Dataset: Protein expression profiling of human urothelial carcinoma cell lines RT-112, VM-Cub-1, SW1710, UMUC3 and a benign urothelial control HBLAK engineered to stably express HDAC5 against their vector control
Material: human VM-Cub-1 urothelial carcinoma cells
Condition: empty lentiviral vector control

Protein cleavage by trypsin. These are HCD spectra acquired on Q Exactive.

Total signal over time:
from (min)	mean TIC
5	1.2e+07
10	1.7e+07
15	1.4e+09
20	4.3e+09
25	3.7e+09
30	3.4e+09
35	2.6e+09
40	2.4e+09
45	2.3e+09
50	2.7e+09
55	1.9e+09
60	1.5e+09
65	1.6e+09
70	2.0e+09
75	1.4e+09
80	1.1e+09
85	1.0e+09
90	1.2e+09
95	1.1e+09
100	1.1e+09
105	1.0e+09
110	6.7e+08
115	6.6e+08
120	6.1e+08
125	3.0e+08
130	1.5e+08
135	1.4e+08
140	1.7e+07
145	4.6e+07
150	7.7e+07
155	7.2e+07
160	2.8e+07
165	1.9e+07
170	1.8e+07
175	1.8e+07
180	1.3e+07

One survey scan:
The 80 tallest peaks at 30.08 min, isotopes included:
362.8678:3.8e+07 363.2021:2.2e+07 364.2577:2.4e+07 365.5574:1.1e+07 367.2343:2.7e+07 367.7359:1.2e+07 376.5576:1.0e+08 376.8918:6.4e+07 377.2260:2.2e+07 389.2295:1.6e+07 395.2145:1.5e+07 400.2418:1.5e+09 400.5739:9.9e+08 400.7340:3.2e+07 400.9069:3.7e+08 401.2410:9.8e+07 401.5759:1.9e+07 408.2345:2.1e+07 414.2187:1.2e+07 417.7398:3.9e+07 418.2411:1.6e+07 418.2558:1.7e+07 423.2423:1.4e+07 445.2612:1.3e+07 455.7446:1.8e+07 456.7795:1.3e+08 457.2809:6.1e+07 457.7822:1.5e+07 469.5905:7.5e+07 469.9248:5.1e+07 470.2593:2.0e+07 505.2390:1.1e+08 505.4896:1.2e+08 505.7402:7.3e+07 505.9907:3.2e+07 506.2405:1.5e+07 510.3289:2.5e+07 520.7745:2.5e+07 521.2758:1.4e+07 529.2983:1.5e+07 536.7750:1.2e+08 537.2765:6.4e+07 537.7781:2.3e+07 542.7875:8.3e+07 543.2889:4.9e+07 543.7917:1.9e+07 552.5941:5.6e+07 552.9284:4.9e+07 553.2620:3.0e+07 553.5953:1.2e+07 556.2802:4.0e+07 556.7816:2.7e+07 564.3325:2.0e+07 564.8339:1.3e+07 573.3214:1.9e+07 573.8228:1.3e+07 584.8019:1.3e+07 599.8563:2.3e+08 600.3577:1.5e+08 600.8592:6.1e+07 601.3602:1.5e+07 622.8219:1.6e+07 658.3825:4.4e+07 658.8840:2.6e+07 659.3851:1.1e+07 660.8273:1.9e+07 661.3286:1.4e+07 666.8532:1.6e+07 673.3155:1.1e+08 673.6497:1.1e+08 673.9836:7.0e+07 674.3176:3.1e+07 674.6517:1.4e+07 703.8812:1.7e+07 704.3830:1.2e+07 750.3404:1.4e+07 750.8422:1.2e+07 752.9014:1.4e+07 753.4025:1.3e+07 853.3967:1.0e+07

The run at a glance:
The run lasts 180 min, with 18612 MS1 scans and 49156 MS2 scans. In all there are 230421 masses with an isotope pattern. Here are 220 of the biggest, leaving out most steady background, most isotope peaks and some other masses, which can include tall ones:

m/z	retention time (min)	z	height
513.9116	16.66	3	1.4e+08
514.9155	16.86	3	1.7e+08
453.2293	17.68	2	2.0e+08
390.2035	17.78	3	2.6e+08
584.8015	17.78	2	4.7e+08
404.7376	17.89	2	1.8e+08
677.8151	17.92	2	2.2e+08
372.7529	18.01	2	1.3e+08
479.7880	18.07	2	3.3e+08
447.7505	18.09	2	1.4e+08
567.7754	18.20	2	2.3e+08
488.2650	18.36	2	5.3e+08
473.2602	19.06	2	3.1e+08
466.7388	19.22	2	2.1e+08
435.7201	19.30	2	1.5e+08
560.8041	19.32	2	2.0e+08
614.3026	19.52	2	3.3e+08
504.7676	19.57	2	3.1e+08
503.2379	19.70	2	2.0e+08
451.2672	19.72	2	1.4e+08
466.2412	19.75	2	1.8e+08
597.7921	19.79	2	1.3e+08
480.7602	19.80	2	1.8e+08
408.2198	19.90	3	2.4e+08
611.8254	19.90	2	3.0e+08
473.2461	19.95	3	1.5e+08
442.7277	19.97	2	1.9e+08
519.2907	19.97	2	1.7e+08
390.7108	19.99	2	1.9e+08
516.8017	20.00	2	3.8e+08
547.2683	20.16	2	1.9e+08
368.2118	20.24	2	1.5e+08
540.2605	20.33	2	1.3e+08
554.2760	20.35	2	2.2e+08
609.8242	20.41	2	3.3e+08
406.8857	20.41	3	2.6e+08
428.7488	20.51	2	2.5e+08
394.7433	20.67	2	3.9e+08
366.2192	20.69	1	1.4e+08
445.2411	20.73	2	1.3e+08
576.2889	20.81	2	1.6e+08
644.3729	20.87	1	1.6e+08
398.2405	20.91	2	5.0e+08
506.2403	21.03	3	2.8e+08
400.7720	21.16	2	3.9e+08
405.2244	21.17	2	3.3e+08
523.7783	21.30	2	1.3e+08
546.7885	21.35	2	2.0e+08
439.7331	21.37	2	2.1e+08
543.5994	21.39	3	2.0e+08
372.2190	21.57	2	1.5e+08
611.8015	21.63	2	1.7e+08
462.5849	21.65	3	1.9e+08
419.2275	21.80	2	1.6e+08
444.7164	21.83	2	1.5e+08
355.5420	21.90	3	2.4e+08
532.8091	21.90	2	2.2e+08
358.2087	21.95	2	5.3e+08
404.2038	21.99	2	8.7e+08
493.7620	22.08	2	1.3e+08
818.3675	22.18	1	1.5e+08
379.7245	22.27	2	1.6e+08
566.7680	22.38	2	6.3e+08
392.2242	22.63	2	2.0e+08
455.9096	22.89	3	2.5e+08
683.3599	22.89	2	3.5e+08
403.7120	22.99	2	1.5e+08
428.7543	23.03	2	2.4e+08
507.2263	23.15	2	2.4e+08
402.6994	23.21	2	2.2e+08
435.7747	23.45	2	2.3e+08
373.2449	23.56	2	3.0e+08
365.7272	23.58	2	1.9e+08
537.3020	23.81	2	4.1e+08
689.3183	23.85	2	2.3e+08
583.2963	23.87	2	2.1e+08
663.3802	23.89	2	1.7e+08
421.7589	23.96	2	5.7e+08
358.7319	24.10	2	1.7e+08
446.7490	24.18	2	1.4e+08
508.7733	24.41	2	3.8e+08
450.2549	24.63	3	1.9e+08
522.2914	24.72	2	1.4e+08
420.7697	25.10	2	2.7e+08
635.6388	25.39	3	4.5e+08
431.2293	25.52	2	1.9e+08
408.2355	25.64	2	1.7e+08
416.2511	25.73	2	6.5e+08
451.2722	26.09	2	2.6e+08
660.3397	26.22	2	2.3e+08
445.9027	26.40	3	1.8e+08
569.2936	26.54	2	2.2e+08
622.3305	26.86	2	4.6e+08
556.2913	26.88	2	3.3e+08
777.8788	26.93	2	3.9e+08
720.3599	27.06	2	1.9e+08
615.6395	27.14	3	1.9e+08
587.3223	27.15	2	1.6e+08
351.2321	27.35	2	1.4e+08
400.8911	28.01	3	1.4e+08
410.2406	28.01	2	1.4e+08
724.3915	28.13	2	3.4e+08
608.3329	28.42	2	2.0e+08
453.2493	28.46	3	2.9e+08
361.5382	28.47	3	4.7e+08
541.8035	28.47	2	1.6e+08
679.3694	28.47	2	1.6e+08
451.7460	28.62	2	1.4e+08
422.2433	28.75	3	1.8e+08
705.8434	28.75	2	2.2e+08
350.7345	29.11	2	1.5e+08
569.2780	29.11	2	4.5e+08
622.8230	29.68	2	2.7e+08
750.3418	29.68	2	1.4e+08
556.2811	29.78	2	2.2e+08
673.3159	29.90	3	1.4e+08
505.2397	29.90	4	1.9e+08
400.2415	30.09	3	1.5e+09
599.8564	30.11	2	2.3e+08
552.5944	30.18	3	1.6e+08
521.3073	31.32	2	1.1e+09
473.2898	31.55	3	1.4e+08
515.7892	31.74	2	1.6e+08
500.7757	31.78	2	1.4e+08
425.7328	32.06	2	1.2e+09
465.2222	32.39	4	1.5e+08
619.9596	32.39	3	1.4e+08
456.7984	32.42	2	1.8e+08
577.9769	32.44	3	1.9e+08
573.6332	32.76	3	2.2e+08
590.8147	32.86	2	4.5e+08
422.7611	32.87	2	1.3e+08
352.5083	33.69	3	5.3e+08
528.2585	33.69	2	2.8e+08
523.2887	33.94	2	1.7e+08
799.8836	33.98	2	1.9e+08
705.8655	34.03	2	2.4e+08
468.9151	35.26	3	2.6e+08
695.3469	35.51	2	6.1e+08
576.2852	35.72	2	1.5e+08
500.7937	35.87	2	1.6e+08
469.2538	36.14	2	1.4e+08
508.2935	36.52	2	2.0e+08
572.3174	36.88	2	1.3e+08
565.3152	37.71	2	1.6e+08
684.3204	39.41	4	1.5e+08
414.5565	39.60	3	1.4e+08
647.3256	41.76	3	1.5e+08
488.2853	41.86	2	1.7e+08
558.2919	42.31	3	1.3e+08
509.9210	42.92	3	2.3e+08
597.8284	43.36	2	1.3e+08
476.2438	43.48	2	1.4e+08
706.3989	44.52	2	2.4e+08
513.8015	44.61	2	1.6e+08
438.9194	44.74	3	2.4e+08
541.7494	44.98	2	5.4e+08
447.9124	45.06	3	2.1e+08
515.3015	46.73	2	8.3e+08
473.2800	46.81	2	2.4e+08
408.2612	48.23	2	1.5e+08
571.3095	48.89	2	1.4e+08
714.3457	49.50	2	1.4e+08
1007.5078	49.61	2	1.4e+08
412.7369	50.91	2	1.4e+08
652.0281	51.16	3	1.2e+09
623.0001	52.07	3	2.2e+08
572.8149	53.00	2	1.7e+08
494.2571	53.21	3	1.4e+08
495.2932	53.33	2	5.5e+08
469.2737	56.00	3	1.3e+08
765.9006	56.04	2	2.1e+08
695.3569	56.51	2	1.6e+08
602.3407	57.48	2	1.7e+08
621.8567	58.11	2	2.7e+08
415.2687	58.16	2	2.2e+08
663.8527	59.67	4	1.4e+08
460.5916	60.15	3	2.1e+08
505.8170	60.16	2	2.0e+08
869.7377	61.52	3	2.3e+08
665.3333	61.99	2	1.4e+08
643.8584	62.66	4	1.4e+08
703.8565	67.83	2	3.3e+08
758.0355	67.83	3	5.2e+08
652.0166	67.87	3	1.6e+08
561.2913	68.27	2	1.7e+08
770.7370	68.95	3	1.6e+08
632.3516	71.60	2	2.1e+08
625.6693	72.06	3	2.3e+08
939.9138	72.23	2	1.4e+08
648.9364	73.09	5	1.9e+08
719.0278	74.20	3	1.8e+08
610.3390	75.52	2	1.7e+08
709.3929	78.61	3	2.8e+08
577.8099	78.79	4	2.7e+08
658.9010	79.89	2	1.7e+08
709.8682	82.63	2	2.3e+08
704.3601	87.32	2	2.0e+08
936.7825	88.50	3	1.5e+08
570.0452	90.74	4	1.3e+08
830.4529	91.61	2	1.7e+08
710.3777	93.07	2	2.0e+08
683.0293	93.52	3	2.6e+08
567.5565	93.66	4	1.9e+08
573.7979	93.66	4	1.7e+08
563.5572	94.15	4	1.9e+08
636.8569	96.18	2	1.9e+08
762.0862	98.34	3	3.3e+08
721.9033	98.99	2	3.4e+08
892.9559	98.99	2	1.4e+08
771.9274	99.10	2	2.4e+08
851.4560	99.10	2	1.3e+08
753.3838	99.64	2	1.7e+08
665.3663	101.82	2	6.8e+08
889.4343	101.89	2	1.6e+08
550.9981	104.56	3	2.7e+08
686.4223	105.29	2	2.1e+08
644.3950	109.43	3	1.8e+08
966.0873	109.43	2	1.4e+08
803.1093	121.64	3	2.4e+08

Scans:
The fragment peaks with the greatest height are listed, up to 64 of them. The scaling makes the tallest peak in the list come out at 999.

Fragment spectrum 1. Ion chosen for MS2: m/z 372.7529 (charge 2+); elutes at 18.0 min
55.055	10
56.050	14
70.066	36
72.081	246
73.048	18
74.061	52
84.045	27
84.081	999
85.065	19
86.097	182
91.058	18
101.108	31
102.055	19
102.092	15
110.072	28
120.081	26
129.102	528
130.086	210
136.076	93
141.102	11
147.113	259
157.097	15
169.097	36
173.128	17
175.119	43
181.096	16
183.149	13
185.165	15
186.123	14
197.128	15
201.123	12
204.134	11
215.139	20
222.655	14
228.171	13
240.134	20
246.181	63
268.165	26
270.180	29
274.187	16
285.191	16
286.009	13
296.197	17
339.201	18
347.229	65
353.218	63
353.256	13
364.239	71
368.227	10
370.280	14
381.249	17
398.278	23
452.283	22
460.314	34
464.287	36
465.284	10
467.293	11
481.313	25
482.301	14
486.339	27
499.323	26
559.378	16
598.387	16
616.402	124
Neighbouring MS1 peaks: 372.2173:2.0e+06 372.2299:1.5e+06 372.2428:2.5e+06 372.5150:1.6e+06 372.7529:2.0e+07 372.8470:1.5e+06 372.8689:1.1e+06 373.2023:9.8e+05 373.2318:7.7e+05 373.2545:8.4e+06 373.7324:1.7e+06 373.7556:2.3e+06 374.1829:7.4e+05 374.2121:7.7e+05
Best match: KGVITVK
Posterior probability: 99%
Other contenders: none found
Identified fragments: 147.11: y1; 246.18: y2; 347.23: y3; 460.31: y4; 559.38: y5; 616.40: y6; 186.12: b2; 285.19: b3; 398.28: b4; 499.32: b5; 598.39: b6; 129.10: y1-H2O; 130.09: y1-NH3; 228.17: y2-H2O; 169.10: b2-NH3; 268.17: b3-NH3; 381.25: b4-NH3; 481.31: b5-H2O; 482.30: b5-NH3; 101.11: a1; 370.28: a4; 364.24: p-NH3++; 270.18: internal GVI; 72.08: immonium V; 74.06: immonium T; 84.08: immonium K-NH3; 86.10: immonium L/I

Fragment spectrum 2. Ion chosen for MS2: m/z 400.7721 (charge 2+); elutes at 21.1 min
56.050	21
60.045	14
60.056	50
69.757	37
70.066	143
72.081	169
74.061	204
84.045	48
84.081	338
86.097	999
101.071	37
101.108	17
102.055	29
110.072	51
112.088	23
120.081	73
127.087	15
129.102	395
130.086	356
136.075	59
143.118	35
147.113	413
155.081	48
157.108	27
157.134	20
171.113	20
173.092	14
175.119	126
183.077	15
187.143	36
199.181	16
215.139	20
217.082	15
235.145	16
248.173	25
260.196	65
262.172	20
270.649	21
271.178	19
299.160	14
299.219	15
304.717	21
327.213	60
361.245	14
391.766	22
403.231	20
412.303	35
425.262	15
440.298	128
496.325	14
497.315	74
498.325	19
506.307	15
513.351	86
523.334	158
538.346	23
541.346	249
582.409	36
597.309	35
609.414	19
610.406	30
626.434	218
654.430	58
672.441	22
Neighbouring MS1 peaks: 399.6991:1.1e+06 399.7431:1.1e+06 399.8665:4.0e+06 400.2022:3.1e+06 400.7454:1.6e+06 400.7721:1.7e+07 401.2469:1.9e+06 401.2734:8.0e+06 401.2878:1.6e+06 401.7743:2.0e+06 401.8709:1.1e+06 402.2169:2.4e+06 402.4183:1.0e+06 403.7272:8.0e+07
Best match: RGILTLK
Posterior probability: 90%
Other contenders: none found
Identified fragments: 147.11: y1; 260.20: y2; 361.25: y3; 327.21: b3; 440.30: b4; 541.35: b5; 271.18: b5++; 654.43: b6; 129.10: y1-H2O; 130.09: y1-NH3; 523.33: b5-H2O; 262.17: b5-H2O++; 299.22: a3; 412.30: a4; 513.35: a5; 626.43: a6; 391.77: p-H2O++; 143.12: internal GI-CO; 171.11: internal GI; 187.14: internal LT-CO; 215.14: internal LT; 74.06: immonium T; 84.08: immonium K-NH3; 86.10: immonium L/I; 101.11: immonium K; 112.09: immonium R-NH3

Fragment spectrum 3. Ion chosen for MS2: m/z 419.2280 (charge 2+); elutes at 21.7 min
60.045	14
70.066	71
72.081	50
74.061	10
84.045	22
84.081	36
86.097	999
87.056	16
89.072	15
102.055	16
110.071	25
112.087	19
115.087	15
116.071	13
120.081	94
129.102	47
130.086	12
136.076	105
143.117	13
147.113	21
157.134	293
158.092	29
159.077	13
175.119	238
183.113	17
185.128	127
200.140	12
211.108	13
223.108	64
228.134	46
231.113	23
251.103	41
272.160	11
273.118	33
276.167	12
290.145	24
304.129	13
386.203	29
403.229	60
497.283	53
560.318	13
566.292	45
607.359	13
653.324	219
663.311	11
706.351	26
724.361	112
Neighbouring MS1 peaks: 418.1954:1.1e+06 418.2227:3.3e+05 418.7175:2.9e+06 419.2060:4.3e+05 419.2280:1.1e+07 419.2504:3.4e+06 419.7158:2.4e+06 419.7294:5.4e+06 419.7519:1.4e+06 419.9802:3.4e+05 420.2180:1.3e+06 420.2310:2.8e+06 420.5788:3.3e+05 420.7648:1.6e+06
Best match: LASYLDR
Posterior probability: 99%
Other contenders: none found
Identified fragments: 175.12: y1; 290.15: y2; 403.23: y3; 566.29: y4; 653.32: y5; 724.36: y6; 185.13: b2; 272.16: b3; 158.09: y1-NH3; 273.12: y2-NH3; 386.20: y3-NH3; 706.35: y6-H2O; 157.13: a2; 159.08: internal AS; 223.11: internal SY-CO; 251.10: internal SY; 60.05: immonium S; 86.10: immonium L/I; 112.09: immonium R-NH3; 136.08: immonium Y

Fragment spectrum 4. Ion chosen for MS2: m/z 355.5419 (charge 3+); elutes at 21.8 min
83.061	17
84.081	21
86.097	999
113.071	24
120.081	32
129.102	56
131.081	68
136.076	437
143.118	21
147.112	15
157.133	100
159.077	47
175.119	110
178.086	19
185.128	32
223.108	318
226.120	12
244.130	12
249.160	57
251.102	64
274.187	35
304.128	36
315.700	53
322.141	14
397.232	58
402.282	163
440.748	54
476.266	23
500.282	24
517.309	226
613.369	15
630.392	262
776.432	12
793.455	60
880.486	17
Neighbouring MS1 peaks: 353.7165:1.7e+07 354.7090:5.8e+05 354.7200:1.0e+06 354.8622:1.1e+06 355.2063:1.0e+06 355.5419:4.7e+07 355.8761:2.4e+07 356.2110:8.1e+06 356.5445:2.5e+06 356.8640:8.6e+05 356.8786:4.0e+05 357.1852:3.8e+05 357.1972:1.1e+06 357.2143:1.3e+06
Best match: LASYLDKVR
Posterior probability: 99%
Other contenders: none found
Identified fragments: 175.12: y1; 274.19: y2; 402.28: y3; 517.31: y4; 630.39: y5; 315.70: y5++; 793.46: y6; 397.23: y6++; 880.49: y7; 440.75: y7++; 476.27: y8++; 185.13: b2; 500.28: y4-NH3; 613.37: y5-NH3; 776.43: y6-NH3; 157.13: a2; 131.08: internal AS-CO; 159.08: internal AS; 223.11: internal SY-CO; 244.13: internal DK; 251.10: internal SY; 304.13: internal ASY-H2O; 322.14: internal ASY; 84.08: immonium K-NH3; 86.10: immonium L/I; 136.08: immonium Y

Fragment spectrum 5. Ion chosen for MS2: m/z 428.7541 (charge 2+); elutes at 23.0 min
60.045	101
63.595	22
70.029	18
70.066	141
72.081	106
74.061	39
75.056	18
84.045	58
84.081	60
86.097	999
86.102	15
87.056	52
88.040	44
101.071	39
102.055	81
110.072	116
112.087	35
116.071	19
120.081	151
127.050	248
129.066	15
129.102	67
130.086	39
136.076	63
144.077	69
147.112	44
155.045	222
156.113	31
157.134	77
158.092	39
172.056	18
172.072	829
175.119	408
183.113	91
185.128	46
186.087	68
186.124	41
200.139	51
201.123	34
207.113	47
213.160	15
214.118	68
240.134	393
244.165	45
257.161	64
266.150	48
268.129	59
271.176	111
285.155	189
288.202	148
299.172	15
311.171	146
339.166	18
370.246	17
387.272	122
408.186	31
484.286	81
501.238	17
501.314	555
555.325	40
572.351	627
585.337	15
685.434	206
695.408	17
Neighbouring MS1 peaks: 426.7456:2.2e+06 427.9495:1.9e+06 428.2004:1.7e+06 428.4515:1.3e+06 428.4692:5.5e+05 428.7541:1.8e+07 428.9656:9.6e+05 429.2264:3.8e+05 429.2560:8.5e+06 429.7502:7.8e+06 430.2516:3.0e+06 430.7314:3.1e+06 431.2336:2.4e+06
Best match: GNLANVIR
Posterior probability: 99%
Other contenders: none found
Identified fragments: 175.12: y1; 288.20: y2; 387.27: y3; 501.31: y4; 572.35: y5; 685.43: y6; 172.07: b2; 285.16: b3; 158.09: y1-NH3; 271.18: y2-NH3; 370.25: y3-NH3; 484.29: y4-NH3; 555.33: y5-NH3; 155.05: b2-NH3; 268.13: b3-NH3; 339.17: b4-NH3; 144.08: a2; 257.16: a3; 157.13: internal LA-CO; 185.13: internal LA; 186.09: internal AN; 186.12: internal NV-CO; 213.16: internal VI; 214.12: internal NV; 299.17: internal NLA; 72.08: immonium V; 86.10: immonium L/I; 87.06: immonium N; 112.09: immonium R-NH3

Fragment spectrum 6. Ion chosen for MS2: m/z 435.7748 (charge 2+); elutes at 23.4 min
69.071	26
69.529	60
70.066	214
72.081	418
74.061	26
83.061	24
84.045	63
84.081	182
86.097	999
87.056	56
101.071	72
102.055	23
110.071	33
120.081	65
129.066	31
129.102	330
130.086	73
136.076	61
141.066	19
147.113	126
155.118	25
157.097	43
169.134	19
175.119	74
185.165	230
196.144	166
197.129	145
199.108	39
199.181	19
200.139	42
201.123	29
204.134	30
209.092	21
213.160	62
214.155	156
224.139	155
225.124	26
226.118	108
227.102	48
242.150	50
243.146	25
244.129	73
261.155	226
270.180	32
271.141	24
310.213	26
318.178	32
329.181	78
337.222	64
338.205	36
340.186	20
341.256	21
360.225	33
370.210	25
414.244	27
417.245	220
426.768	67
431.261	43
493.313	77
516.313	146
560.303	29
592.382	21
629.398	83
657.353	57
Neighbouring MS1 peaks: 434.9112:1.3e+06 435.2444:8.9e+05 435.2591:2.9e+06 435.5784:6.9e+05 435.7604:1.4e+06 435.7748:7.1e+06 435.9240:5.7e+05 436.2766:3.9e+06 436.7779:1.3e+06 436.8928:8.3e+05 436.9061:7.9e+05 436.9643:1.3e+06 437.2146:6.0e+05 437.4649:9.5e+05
Best match: QLIVGVNK
Posterior probability: 98%
Other contenders: none found
Identified fragments: 147.11: y1; 261.16: y2; 360.23: y3; 417.25: y4; 516.31: y5; 629.40: y6; 242.15: b2; 129.10: y1-H2O; 130.09: y1-NH3; 243.15: y2-H2O; 244.13: y2-NH3; 224.14: b2-H2O; 225.12: b2-NH3; 337.22: b3-H2O; 338.21: b3-NH3; 493.31: b5-H2O; 592.38: b6-H2O; 101.07: a1; 214.16: a2; 426.77: p-H2O++; 157.10: internal VG; 185.17: internal IV-CO; 213.16: internal IV; 270.18: internal IVG; 271.14: internal GVN; 370.21: internal VGVN; 72.08: immonium V; 84.05: immonium Q-NH3; 84.08: immonium K-NH3; 86.10: immonium L/I; 87.06: immonium N

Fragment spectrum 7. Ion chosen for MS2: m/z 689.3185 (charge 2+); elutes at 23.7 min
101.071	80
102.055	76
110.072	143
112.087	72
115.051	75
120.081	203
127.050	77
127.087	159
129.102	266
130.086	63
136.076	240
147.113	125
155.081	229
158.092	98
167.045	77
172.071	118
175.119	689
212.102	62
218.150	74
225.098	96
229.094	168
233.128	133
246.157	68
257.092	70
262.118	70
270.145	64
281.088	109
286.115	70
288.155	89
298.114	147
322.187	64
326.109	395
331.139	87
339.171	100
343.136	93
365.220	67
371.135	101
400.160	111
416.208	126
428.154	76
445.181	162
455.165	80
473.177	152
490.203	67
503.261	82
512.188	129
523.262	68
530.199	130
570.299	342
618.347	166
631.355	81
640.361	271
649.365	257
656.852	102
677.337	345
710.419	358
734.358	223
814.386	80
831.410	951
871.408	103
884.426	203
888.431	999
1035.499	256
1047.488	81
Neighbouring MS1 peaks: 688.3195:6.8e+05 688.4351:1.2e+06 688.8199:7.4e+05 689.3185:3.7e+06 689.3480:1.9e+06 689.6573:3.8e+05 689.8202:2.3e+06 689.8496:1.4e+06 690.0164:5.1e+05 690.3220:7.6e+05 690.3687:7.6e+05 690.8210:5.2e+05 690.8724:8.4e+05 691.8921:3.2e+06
Best match: GGGGNFGPGPGSNFR
Posterior probability: 99%
Other contenders: none found
Identified fragments: 175.12: y1; 322.19: y2; 523.26: y4; 677.34: y6; 734.36: y7; 831.41: y8; 416.21: y8++; 888.43: y9; 1035.50: y10; 115.05: b2; 172.07: b3; 229.09: b4; 343.14: b5; 490.20: b6; 158.09: y1-NH3; 814.39: y8-NH3; 871.41: y9-NH3; 326.11: b5-NH3; 473.18: b6-NH3; 530.20: b7-NH3; 127.09: internal GP-CO; 155.08: internal GP; 212.10: internal GPG; 262.12: internal NF; 286.12: internal GGGN; 112.09: immonium R-NH3; 120.08: immonium F

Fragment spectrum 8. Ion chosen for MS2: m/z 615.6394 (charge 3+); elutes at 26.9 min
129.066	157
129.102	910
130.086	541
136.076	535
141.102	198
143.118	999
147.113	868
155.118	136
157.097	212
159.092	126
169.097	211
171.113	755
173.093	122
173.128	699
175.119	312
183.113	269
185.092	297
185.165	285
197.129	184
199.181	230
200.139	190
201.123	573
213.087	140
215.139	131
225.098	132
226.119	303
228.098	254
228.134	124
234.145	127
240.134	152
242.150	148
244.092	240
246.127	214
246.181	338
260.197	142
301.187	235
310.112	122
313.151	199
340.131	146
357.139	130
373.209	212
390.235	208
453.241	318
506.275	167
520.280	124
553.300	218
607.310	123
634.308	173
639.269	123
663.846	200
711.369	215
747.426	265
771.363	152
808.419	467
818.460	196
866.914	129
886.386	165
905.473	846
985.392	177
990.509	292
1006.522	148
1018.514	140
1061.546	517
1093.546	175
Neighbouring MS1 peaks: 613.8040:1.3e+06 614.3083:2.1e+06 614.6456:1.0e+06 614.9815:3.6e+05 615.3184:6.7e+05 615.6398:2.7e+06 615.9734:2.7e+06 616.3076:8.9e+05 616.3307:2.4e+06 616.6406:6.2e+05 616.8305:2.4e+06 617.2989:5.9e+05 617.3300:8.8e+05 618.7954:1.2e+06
Best match: LSLEGDHSTPPSAYGSVK
Posterior probability: 99%
Other contenders: none found
Identified fragments: 147.11: y1; 246.18: y2; 390.24: y4; 553.30: y5; 711.37: y7; 808.42: y8; 905.47: y9; 453.24: y9++; 1006.52: y10; 1093.55: y11; 201.12: b2; 129.10: y1-H2O; 130.09: y1-NH3; 373.21: y4-NH3; 607.31: y6-NH3; 183.11: b2-H2O; 173.13: a2; 136.08: immonium Y
Likely also present: AVAGDASESALLK, charge 2, m/z 616.33; its peaks: 171.11: b2; 242.15: b3; 260.20: y2; 747.43: y7; 818.46: y8; 990.51: y10; 1061.55: y11

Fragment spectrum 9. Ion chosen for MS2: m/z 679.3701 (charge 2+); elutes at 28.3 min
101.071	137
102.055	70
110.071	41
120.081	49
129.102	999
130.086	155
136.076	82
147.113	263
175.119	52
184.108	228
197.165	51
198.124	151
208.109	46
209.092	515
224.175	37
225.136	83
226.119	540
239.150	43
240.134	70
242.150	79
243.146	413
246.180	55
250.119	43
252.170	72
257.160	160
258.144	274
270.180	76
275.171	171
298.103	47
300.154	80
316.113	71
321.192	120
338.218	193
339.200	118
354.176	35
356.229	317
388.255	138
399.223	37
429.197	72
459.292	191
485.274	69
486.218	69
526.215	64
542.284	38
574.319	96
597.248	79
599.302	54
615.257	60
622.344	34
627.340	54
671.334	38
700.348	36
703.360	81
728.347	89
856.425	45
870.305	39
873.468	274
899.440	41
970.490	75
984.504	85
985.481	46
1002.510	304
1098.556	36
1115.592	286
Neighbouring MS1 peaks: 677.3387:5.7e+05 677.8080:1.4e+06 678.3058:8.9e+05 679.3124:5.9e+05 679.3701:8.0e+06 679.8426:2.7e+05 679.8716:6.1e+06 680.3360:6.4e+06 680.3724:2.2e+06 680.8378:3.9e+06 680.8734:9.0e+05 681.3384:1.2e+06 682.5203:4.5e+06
Best match: NKLEGLEDALQK
Posterior probability: 99%
Other contenders: none found
Identified fragments: 147.11: y1; 275.17: y2; 388.26: y3; 459.29: y4; 574.32: y5; 703.36: y6; 873.47: y8; 1002.51: y9; 1115.59: y10; 622.34: y11++; 243.15: b2; 356.23: b3; 485.27: b4; 899.44: b8; 970.49: b9; 129.10: y1-H2O; 130.09: y1-NH3; 257.16: y2-H2O; 258.14: y2-NH3; 984.50: y9-H2O; 985.48: y9-NH3; 225.14: b2-H2O; 226.12: b2-NH3; 338.22: b3-H2O; 339.20: b3-NH3; 242.15: internal LQ; 298.10: internal EDA-H2O; 300.15: internal LEG; 316.11: internal EDA; 429.20: internal EGLE; 101.07: immonium Q; 102.06: immonium E

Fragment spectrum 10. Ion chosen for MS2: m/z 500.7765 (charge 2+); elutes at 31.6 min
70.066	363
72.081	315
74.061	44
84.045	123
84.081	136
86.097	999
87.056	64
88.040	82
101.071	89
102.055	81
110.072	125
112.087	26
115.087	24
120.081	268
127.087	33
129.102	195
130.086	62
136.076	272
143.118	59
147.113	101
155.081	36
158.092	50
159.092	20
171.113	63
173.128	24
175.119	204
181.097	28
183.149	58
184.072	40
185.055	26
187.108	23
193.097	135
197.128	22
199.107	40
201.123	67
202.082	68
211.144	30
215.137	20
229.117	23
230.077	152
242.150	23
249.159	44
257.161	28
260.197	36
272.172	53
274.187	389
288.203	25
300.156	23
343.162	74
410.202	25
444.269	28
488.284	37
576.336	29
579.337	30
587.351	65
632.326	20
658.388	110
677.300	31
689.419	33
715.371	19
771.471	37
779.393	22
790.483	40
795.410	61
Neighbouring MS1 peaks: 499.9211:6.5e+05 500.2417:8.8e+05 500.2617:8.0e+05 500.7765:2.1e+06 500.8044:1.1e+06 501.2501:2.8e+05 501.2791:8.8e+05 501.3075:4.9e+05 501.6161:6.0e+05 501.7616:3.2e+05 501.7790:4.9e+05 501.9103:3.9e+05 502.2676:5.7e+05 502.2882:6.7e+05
Best match: NDLAVVDVR
Posterior probability: 99%
Other contenders: none found
Identified fragments: 175.12: y1; 274.19: y2; 488.28: y4; 587.35: y5; 658.39: y6; 771.47: y7; 230.08: b2; 343.16: b3; 158.09: y1-NH3; 257.16: y2-NH3; 87.06: a1; 202.08: a2; 143.12: internal AV-CO; 171.11: internal AV; 201.12: internal DL-CO; 229.12: internal DL; 300.16: internal DLA; 72.08: immonium V; 86.10: immonium L/I; 88.04: immonium D; 112.09: immonium R-NH3

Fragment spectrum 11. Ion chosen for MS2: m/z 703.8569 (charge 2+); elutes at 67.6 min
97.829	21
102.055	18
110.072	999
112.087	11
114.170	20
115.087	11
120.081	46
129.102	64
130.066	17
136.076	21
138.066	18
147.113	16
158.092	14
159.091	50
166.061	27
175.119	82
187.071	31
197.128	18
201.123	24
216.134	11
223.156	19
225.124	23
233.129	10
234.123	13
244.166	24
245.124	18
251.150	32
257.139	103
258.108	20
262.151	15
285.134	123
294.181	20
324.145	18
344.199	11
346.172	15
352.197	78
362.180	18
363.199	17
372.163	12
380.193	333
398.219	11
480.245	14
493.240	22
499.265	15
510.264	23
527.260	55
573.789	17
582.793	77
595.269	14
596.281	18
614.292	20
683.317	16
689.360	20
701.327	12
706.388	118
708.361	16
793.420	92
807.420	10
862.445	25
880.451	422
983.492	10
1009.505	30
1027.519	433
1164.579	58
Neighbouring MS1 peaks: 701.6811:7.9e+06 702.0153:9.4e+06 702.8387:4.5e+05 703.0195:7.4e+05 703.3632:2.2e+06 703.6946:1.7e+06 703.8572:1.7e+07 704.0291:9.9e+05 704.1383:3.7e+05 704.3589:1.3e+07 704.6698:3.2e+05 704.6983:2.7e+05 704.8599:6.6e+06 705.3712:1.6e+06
Best match: [Acetyl]-SIHFSSPVFTSR
Posterior probability: 99%
Other contenders: none found
Identified fragments: 175.12: y1; 262.15: y2; 363.20: y3; 510.26: y4; 706.39: y6; 793.42: y7; 880.45: y8; 1027.52: y9; 1164.58: y10; 582.79: y10++; 380.19: b3; 527.26: b4; 614.29: b5; 701.33: b6; 158.09: y1-NH3; 245.12: y2-NH3; 346.17: y3-NH3; 493.24: y4-NH3; 689.36: y6-NH3; 862.45: y8-H2O; 1009.51: y9-H2O; 573.79: y10-H2O++; 225.12: b2-H2O; 362.18: b3-H2O; 596.28: b5-H2O; 683.32: b6-H2O; 102.06: a1; 352.20: a3; 499.27: a4; 197.13: internal PV; 223.16: internal IH-CO; 251.15: internal IH; 257.14: internal HF-CO; 285.13: internal HF; 344.20: internal PVF; 372.16: internal HFS; 398.22: internal IHF; 110.07: immonium H; 112.09: immonium R-NH3; 120.08: immonium F

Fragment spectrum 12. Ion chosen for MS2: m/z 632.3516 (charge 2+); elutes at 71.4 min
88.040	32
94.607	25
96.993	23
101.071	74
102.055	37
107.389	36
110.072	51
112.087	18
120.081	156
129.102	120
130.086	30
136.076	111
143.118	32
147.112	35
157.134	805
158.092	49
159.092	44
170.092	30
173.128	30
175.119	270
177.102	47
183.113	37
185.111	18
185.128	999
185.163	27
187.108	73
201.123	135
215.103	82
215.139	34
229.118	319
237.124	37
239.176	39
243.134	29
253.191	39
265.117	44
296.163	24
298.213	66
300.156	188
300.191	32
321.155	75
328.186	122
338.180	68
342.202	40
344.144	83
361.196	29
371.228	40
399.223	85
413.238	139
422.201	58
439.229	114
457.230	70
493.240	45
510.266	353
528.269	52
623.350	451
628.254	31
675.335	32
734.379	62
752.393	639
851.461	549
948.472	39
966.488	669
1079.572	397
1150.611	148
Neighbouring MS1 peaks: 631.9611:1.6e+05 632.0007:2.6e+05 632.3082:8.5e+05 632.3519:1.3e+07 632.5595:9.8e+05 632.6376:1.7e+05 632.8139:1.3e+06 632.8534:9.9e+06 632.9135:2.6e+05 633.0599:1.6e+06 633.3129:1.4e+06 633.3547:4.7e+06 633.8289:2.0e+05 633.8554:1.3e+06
Best match: LALDVEIATYR
Posterior probability: 99%
Other contenders: none found
Identified fragments: 175.12: y1; 338.18: y2; 439.23: y3; 510.27: y4; 623.35: y5; 752.39: y6; 851.46: y7; 966.49: y8; 1079.57: y9; 1150.61: y10; 185.13: b2; 298.21: b3; 413.24: b4; 158.09: y1-NH3; 321.16: y2-NH3; 422.20: y3-NH3; 493.24: y4-NH3; 734.38: y6-H2O; 948.47: y8-H2O; 157.13: a2; 187.11: internal DV-CO; 201.12: internal LD-CO; 215.10: internal DV; 215.14: internal EI-CO; 229.12: internal LD; 237.12: internal TY-CO; 243.13: internal EI; 265.12: internal TY; 300.16: internal ALD; 328.19: internal LDV; 342.20: internal VEI; 344.14: internal DVE; 399.22: internal ALDV; 457.23: internal LDVE; 88.04: immonium D; 102.06: immonium E; 112.09: immonium R-NH3; 136.08: immonium Y

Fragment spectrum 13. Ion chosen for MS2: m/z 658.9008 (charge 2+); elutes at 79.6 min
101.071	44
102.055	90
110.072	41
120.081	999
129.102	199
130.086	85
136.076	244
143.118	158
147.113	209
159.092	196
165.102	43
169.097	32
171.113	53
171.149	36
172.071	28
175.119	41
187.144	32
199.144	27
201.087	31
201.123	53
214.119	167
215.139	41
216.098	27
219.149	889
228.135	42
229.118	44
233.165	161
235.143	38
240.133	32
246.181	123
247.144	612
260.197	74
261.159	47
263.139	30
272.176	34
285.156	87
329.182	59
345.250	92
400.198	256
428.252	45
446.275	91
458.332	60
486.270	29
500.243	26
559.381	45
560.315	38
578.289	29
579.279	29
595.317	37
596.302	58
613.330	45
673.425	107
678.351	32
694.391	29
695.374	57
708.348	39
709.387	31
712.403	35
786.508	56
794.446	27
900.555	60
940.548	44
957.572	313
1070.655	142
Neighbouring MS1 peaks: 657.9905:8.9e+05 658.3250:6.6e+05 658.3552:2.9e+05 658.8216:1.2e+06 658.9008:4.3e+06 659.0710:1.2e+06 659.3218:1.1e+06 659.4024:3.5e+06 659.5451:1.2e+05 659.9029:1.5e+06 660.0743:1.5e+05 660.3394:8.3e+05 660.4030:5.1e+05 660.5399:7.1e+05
Best match: VFIGNLNTLVVK
Posterior probability: 99%
Other contenders: none found
Identified fragments: 147.11: y1; 246.18: y2; 345.25: y3; 458.33: y4; 559.38: y5; 673.43: y6; 786.51: y7; 900.56: y8; 957.57: y9; 1070.66: y10; 247.14: b2; 129.10: y1-H2O; 130.09: y1-NH3; 940.55: y9-NH3; 219.15: a2; 143.12: internal IG-CO; 171.11: internal IG; 171.15: internal VV-CO; 172.07: internal GN; 187.14: internal TL-CO; 199.14: internal VV; 215.14: internal TL; 216.10: internal NT; 228.14: internal NL; 233.17: internal FI-CO; 261.16: internal FI; 285.16: internal IGN; 329.18: internal LNT; 428.25: internal NTLV; 120.08: immonium F

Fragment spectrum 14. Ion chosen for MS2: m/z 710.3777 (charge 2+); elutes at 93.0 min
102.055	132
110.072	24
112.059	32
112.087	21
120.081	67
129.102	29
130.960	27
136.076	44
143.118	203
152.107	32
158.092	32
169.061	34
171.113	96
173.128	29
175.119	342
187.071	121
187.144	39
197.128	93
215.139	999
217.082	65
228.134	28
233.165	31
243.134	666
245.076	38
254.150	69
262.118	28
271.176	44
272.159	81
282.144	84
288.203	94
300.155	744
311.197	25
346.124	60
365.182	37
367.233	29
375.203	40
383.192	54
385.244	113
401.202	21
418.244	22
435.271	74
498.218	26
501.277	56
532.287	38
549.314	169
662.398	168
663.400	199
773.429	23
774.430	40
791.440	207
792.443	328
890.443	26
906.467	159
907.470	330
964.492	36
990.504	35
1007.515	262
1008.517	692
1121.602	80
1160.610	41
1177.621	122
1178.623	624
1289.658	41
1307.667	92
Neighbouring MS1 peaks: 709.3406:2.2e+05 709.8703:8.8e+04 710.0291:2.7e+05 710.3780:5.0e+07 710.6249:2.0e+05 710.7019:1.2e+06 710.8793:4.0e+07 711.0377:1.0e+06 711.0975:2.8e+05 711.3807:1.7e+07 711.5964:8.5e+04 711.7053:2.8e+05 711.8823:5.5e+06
Best match: LEGLTDEINFLR
Posterior probability: 99%
Other contenders: none found
Identified fragments: 175.12: y1; 288.20: y2; 435.27: y3; 549.31: y4; 662.40: y5; 791.44: y6; 906.47: y7; 1007.52: y8; 1177.62: y10; 243.13: b2; 300.16: b3; 158.09: y1-NH3; 271.18: y2-NH3; 418.24: y3-NH3; 532.29: y4-NH3; 773.43: y6-H2O; 282.14: b3-H2O; 215.14: a2; 272.16: a3; 143.12: internal GL-CO; 169.06: internal EG-H2O; 171.11: internal GL; 187.07: internal EG; 217.08: internal TD; 228.13: internal IN; 245.08: internal DE; 262.12: internal NF; 346.12: internal TDE; 375.20: internal INF; 401.20: internal EGLT; 102.06: immonium E; 112.09: immonium R-NH3; 120.08: immonium F

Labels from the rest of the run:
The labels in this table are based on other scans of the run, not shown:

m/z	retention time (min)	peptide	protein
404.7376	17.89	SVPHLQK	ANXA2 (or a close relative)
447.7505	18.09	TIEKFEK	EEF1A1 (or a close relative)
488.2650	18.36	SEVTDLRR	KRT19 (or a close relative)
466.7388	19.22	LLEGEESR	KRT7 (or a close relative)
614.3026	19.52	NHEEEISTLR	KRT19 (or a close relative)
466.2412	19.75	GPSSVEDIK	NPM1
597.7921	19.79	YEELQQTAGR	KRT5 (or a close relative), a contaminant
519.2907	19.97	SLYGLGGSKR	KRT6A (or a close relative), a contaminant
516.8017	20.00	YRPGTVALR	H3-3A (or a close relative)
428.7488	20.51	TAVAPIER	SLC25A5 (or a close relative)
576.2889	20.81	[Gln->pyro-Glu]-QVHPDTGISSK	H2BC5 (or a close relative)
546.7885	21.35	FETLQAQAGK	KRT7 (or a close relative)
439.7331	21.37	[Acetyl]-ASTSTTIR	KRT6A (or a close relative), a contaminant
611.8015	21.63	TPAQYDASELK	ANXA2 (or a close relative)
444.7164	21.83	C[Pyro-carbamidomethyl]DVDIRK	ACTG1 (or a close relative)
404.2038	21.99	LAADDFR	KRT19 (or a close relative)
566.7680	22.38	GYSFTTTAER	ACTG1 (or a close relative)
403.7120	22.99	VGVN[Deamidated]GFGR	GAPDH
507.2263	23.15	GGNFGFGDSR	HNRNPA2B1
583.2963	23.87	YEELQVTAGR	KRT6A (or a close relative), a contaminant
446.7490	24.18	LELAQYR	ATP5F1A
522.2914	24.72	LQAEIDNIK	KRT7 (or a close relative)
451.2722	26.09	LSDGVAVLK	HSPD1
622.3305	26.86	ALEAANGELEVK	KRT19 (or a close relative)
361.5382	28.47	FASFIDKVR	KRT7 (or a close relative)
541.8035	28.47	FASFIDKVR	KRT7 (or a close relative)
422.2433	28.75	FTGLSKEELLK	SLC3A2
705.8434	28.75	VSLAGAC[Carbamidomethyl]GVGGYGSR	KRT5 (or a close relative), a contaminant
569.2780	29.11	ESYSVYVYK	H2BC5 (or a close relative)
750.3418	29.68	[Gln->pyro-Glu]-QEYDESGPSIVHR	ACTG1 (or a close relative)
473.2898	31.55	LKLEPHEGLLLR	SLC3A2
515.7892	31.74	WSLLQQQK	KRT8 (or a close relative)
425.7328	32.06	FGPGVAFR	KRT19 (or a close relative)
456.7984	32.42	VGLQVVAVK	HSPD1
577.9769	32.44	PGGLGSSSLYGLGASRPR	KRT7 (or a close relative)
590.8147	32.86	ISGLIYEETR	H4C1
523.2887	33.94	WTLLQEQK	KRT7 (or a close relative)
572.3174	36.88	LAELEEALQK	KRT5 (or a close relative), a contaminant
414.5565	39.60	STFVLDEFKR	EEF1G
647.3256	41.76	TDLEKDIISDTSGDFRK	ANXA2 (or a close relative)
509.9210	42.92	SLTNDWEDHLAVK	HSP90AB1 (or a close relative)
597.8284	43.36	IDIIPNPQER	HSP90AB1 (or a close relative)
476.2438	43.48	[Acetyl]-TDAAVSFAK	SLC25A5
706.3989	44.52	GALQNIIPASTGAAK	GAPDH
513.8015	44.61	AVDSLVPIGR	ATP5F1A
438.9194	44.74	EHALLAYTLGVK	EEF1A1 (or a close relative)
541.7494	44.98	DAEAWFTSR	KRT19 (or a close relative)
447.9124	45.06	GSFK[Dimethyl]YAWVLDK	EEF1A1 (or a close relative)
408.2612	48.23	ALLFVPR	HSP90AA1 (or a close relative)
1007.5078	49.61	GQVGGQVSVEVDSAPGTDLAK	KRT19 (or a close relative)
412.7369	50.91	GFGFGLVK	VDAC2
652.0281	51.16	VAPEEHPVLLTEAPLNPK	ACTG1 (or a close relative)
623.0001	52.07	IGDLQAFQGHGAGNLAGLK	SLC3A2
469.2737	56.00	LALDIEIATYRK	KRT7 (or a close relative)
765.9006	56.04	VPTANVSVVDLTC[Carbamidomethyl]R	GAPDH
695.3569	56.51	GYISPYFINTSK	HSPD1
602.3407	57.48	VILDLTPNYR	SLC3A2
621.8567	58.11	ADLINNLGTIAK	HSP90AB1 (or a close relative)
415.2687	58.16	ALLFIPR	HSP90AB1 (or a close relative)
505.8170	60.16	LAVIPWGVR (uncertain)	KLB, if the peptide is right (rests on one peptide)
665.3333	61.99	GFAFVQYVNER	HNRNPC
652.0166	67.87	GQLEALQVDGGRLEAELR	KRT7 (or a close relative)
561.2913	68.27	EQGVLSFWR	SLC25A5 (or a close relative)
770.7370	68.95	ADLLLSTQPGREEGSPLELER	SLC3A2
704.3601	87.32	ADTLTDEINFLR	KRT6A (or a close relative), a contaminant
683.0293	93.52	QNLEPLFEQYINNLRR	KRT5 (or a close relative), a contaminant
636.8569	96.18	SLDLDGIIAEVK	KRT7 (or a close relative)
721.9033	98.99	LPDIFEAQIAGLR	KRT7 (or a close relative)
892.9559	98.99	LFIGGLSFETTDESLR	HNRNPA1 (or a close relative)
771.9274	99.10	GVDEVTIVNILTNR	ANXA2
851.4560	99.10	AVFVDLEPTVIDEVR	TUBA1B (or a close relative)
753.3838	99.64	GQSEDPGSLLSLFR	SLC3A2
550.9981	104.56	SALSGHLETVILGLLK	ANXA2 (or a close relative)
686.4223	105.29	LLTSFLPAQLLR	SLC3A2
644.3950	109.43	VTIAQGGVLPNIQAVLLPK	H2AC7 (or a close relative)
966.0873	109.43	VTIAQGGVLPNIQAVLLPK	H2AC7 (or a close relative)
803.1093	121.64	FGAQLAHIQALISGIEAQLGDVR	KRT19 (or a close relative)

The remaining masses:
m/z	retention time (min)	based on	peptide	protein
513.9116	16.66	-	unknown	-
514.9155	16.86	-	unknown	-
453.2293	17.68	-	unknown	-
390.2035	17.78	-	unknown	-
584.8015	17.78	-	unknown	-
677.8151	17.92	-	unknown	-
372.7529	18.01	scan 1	KGVITVK	HSPD1
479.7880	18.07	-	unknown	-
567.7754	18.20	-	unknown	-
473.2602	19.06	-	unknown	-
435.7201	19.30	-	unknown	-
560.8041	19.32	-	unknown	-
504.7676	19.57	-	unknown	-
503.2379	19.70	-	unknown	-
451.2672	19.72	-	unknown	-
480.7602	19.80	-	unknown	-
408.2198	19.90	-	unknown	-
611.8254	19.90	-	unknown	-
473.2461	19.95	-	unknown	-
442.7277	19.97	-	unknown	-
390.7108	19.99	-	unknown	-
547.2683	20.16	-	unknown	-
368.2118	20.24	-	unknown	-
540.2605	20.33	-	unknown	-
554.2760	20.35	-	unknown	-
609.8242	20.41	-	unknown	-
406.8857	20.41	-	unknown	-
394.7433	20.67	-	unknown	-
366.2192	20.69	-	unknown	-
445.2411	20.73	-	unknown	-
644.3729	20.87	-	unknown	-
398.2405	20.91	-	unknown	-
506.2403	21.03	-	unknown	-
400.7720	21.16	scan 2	RGILTLK	ACTG1 (or a close relative)
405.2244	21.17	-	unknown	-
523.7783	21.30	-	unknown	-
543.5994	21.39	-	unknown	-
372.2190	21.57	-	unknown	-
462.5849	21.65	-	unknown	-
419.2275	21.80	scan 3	LASYLDR	KRT18 (or a close relative)
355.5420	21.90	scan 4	LASYLDKVR	KRT19 (or a close relative)
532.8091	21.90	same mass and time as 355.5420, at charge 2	LASYLDKVR	KRT19 (or a close relative)
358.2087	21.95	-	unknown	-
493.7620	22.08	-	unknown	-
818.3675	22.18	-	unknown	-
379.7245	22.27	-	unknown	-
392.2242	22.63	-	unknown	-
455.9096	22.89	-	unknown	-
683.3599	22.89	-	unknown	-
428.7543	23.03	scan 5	GNLANVIR	SLC25A5 (or a close relative)
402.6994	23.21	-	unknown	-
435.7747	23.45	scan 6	QLIVGVNK	EEF1A1 (or a close relative)
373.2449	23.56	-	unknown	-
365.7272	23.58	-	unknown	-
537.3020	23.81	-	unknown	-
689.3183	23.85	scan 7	GGGGNFGPGPGSNFR	HNRNPA2B1
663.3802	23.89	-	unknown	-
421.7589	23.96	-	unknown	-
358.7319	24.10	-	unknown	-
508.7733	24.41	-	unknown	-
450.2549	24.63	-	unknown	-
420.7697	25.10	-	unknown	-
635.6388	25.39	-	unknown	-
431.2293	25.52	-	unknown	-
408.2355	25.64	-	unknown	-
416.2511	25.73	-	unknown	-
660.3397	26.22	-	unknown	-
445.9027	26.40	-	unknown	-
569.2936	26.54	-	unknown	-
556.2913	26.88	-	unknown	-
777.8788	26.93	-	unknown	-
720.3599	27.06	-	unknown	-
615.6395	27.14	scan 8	LSLEGDHSTPPSAYGSVK	ANXA2 (or a close relative)
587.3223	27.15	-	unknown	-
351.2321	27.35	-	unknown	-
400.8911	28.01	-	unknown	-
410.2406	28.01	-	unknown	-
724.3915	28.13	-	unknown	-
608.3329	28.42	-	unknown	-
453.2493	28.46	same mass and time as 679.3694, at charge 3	NKLEGLEDALQK	KRT6A (or a close relative), a contaminant
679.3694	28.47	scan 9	NKLEGLEDALQK	KRT6A (or a close relative), a contaminant
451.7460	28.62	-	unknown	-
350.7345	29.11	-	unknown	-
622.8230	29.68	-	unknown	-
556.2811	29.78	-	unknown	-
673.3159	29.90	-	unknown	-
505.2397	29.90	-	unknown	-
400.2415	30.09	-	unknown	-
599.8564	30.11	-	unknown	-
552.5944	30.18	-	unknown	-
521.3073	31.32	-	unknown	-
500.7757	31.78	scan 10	NDLAVVDVR	NCL
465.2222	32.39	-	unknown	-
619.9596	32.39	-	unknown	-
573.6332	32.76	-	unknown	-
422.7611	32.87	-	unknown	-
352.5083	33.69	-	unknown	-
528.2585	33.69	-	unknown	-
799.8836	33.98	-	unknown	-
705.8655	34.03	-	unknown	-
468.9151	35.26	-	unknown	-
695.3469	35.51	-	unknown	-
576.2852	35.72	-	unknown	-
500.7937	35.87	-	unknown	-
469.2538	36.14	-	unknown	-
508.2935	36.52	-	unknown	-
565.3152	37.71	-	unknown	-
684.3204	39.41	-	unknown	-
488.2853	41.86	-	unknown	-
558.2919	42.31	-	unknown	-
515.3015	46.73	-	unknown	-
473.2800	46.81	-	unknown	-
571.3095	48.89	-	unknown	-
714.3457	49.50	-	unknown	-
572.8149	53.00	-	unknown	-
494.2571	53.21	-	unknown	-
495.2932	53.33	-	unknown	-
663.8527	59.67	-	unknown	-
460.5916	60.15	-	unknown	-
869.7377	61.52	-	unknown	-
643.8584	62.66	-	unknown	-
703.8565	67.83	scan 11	[Acetyl]-SIHFSSPVFTSR	KRT7 (or a close relative)
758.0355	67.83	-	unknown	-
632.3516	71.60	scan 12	LALDVEIATYR	KRT5 (or a close relative), a contaminant
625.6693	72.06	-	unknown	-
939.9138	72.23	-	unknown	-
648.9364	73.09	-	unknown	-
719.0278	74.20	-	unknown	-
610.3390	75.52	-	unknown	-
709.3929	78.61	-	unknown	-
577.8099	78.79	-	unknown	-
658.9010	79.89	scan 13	VFIGNLNTLVVK	HNRNPC (or a close relative)
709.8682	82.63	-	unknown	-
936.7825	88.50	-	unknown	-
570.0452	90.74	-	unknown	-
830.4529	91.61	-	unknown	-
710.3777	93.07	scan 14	LEGLTDEINFLR	KRT8 (or a close relative)
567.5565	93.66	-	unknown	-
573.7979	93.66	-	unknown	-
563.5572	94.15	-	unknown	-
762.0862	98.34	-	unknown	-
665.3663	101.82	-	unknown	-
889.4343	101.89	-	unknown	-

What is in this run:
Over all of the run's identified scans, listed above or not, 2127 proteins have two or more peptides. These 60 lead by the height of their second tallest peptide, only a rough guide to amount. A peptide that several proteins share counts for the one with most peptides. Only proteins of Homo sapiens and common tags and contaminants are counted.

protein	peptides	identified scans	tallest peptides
Keratin, type I cytoskeletal 19 (KRT19, P08727)	45	144	1.2e+09 8.7e+08 5.6e+08
Actin, cytoplasmic 2 (ACTG1, P63261)	31	81	1.2e+09 8.6e+08 6.3e+08
Keratin, type II cytoskeletal 7 (KRT7, P08729)	39	76	8.4e+08 4.7e+08 3.4e+08
Histone H2B type 1-D (H2BC5, P58876) (or a close relative)	8	29	2.0e+09 4.5e+08 1.6e+08
Histone H4 (H4C1, P62805)	14	37	4.5e+08 3.7e+08 7.6e+07
Histone H2A type 1-D (H2AC7, P20671) (or a close relative)	6	17	1.1e+09 3.5e+08 1.5e+08
Elongation factor 1-alpha 1 (EEF1A1, P68104) (or a close relative)	23	52	6.9e+08 3.3e+08 2.8e+08
Keratin, type II cytoskeletal 5 (KRT5, P13647), a common contaminant	35	83	3.9e+08 2.8e+08 2.6e+08
Annexin A2 (ANXA2, P07355)	29	62	4.3e+08 2.7e+08 2.4e+08
Heat shock protein HSP 90-beta (HSP90AB1, P08238)	44	80	2.7e+08 2.4e+08 2.3e+08
ADP/ATP translocase 2 (SLC25A5, P05141)	19	37	2.5e+08 2.4e+08 1.7e+08
Heterogeneous nuclear ribonucleoproteins A2/B1 (HNRNPA2B1, P22626)	29	55	2.4e+08 2.3e+08 1.2e+08
Histone H3.3 (H3-3A, P84243)	6	7	3.8e+08 2.2e+08 2.2e+07
Amino acid transporter heavy chain SLC3A2 (SLC3A2, P08195)	31	69	2.2e+08 2.1e+08 1.8e+08
Keratin, type II cytoskeletal 6A (KRT6A, P02538), a common contaminant	25	54	3.1e+08 2.1e+08 2.1e+08
Glyceraldehyde-3-phosphate dehydrogenase (GAPDH, P04406)	19	51	2.4e+08 2.1e+08 1.5e+08
60 kDa heat shock protein, mitochondrial (HSPD1, P10809)	38	106	2.6e+08 1.8e+08 1.7e+08
Heat shock cognate 71 kDa protein (HSPA8, P11142)	23	38	1.7e+08 1.6e+08 8.5e+07
Keratin, type II cytoskeletal 8 (KRT8, P05787)	20	32	2.0e+08 1.6e+08 1.1e+08
ATP synthase F(1) complex subunit alpha, mitochondrial (ATP5F1A, P25705)	28	52	1.6e+08 1.4e+08 1.1e+08
Heterogeneous nuclear ribonucleoproteins C1/C2 (HNRNPC, P07910)	14	36	1.7e+08 1.4e+08 1.3e+08
Heat shock 70 kDa protein 1A (HSPA1A, P0DMV8)	27	47	1.4e+08 1.2e+08 7.2e+07
14-3-3 protein zeta/delta (YWHAZ, P63104)	16	24	3.1e+08 1.2e+08 3.3e+07
Endoplasmic reticulum chaperone BiP (HSPA5, P11021)	32	66	1.8e+08 1.1e+08 1.0e+08
Heterogeneous nuclear ribonucleoprotein A1 (HNRNPA1, P09651)	22	44	1.4e+08 1.1e+08 9.3e+07
Alpha-enolase (ENO1, P06733)	24	41	1.3e+08 1.1e+08 8.1e+07
Keratin, type I cytoskeletal 18 (KRT18, P05783)	25	36	1.6e+08 1.1e+08 8.2e+07
Non-selective voltage-gated ion channel VDAC2 (VDAC2, P45880)	16	29	1.4e+08 1.1e+08 1.1e+08
Tubulin alpha-1B chain (TUBA1B, P68363) (or a close relative)	21	57	1.3e+08 1.0e+08 9.3e+07
ATP synthase F(1) complex subunit beta, mitochondrial (ATP5F1B, P06576)	22	51	1.2e+08 1.0e+08 8.9e+07
Elongation factor 1-gamma (EEF1G, P26641)	19	39	1.4e+08 9.6e+07 8.2e+07
Stress-70 protein, mitochondrial (HSPA9, P38646)	25	50	1.1e+08 9.5e+07 6.8e+07
Nucleolin (NCL, P19338)	29	45	1.4e+08 9.3e+07 8.6e+07
Prelamin-A/C (LMNA, P02545)	33	51	1.3e+08 8.9e+07 8.7e+07
Protein disulfide-isomerase A3 (PDIA3, P30101)	28	48	1.0e+08 8.7e+07 7.9e+07
Alpha-actinin-4 (ACTN4, O43707)	40	64	9.0e+07 8.0e+07 6.8e+07
Peroxiredoxin-1 (PRDX1, Q06830)	10	15	1.0e+08 7.9e+07 7.4e+07
Heat shock protein HSP 90-alpha (HSP90AA1, P07900)	25	40	1.5e+08 7.7e+07 6.2e+07
Heterogeneous nuclear ribonucleoprotein U (HNRNPU, Q00839)	30	45	9.1e+07 7.6e+07 7.2e+07
Peptidyl-prolyl cis-trans isomerase B (PPIB, P23284)	11	25	7.6e+07 7.6e+07 5.2e+07
Nucleophosmin (NPM1, P06748)	12	23	1.8e+08 7.5e+07 3.2e+07
Heterogeneous nuclear ribonucleoprotein K (HNRNPK, P61978)	16	45	9.1e+07 7.3e+07 7.1e+07
Endoplasmin (HSP90B1, P14625)	25	34	1.0e+08 7.3e+07 6.8e+07
Cofilin-1 (CFL1, P23528)	10	14	7.9e+07 7.3e+07 5.2e+07
L-lactate dehydrogenase A chain (LDHA, P00338)	17	25	9.3e+07 7.2e+07 4.7e+07
Large neutral amino acids transporter small subunit 1 (SLC7A5, Q01650)	7	11	1.2e+08 7.2e+07 5.3e+07
Small ribosomal subunit protein uS2 (RPSA, P08865)	11	19	1.3e+08 7.0e+07 4.0e+07
Fructose-bisphosphate aldolase A (ALDOA, P04075)	15	27	8.2e+07 6.9e+07 4.9e+07
Caveolin-1 (CAV1, Q03135)	7	11	1.1e+08 6.7e+07 1.7e+07
Ubiquitin-ribosomal protein eS31 fusion protein (RPS27A, P62979)	4	9	1.7e+08 6.7e+07 1.9e+07
Elongation factor 2 (EEF2, P13639)	30	47	7.0e+07 6.4e+07 4.3e+07
Neutral alpha-glucosidase AB (GANAB, Q14697)	29	48	6.7e+07 6.2e+07 4.9e+07
Tubulin beta chain (TUBB, P07437)	25	39	1.1e+08 6.2e+07 6.1e+07
Malate dehydrogenase, mitochondrial (MDH2, P40926)	16	25	7.8e+07 6.2e+07 5.5e+07
10 kDa heat shock protein, mitochondrial (HSPE1, P61604)	6	15	8.3e+07 6.1e+07 5.2e+07
Pyruvate kinase PKM (PKM, P14618)	25	51	7.0e+07 6.0e+07 5.9e+07
Heterogeneous nuclear ribonucleoprotein D0 (HNRNPD, Q14103)	16	24	8.2e+07 6.0e+07 4.5e+07
Protein disulfide-isomerase (P4HB, P07237)	30	63	5.9e+07 5.8e+07 5.8e+07
Aspartate aminotransferase, mitochondrial (GOT2, P00505)	16	27	1.1e+08 5.6e+07 5.1e+07
Prohibitin 1 (PHB1, P35232)	13	22	5.5e+07 5.5e+07 2.7e+07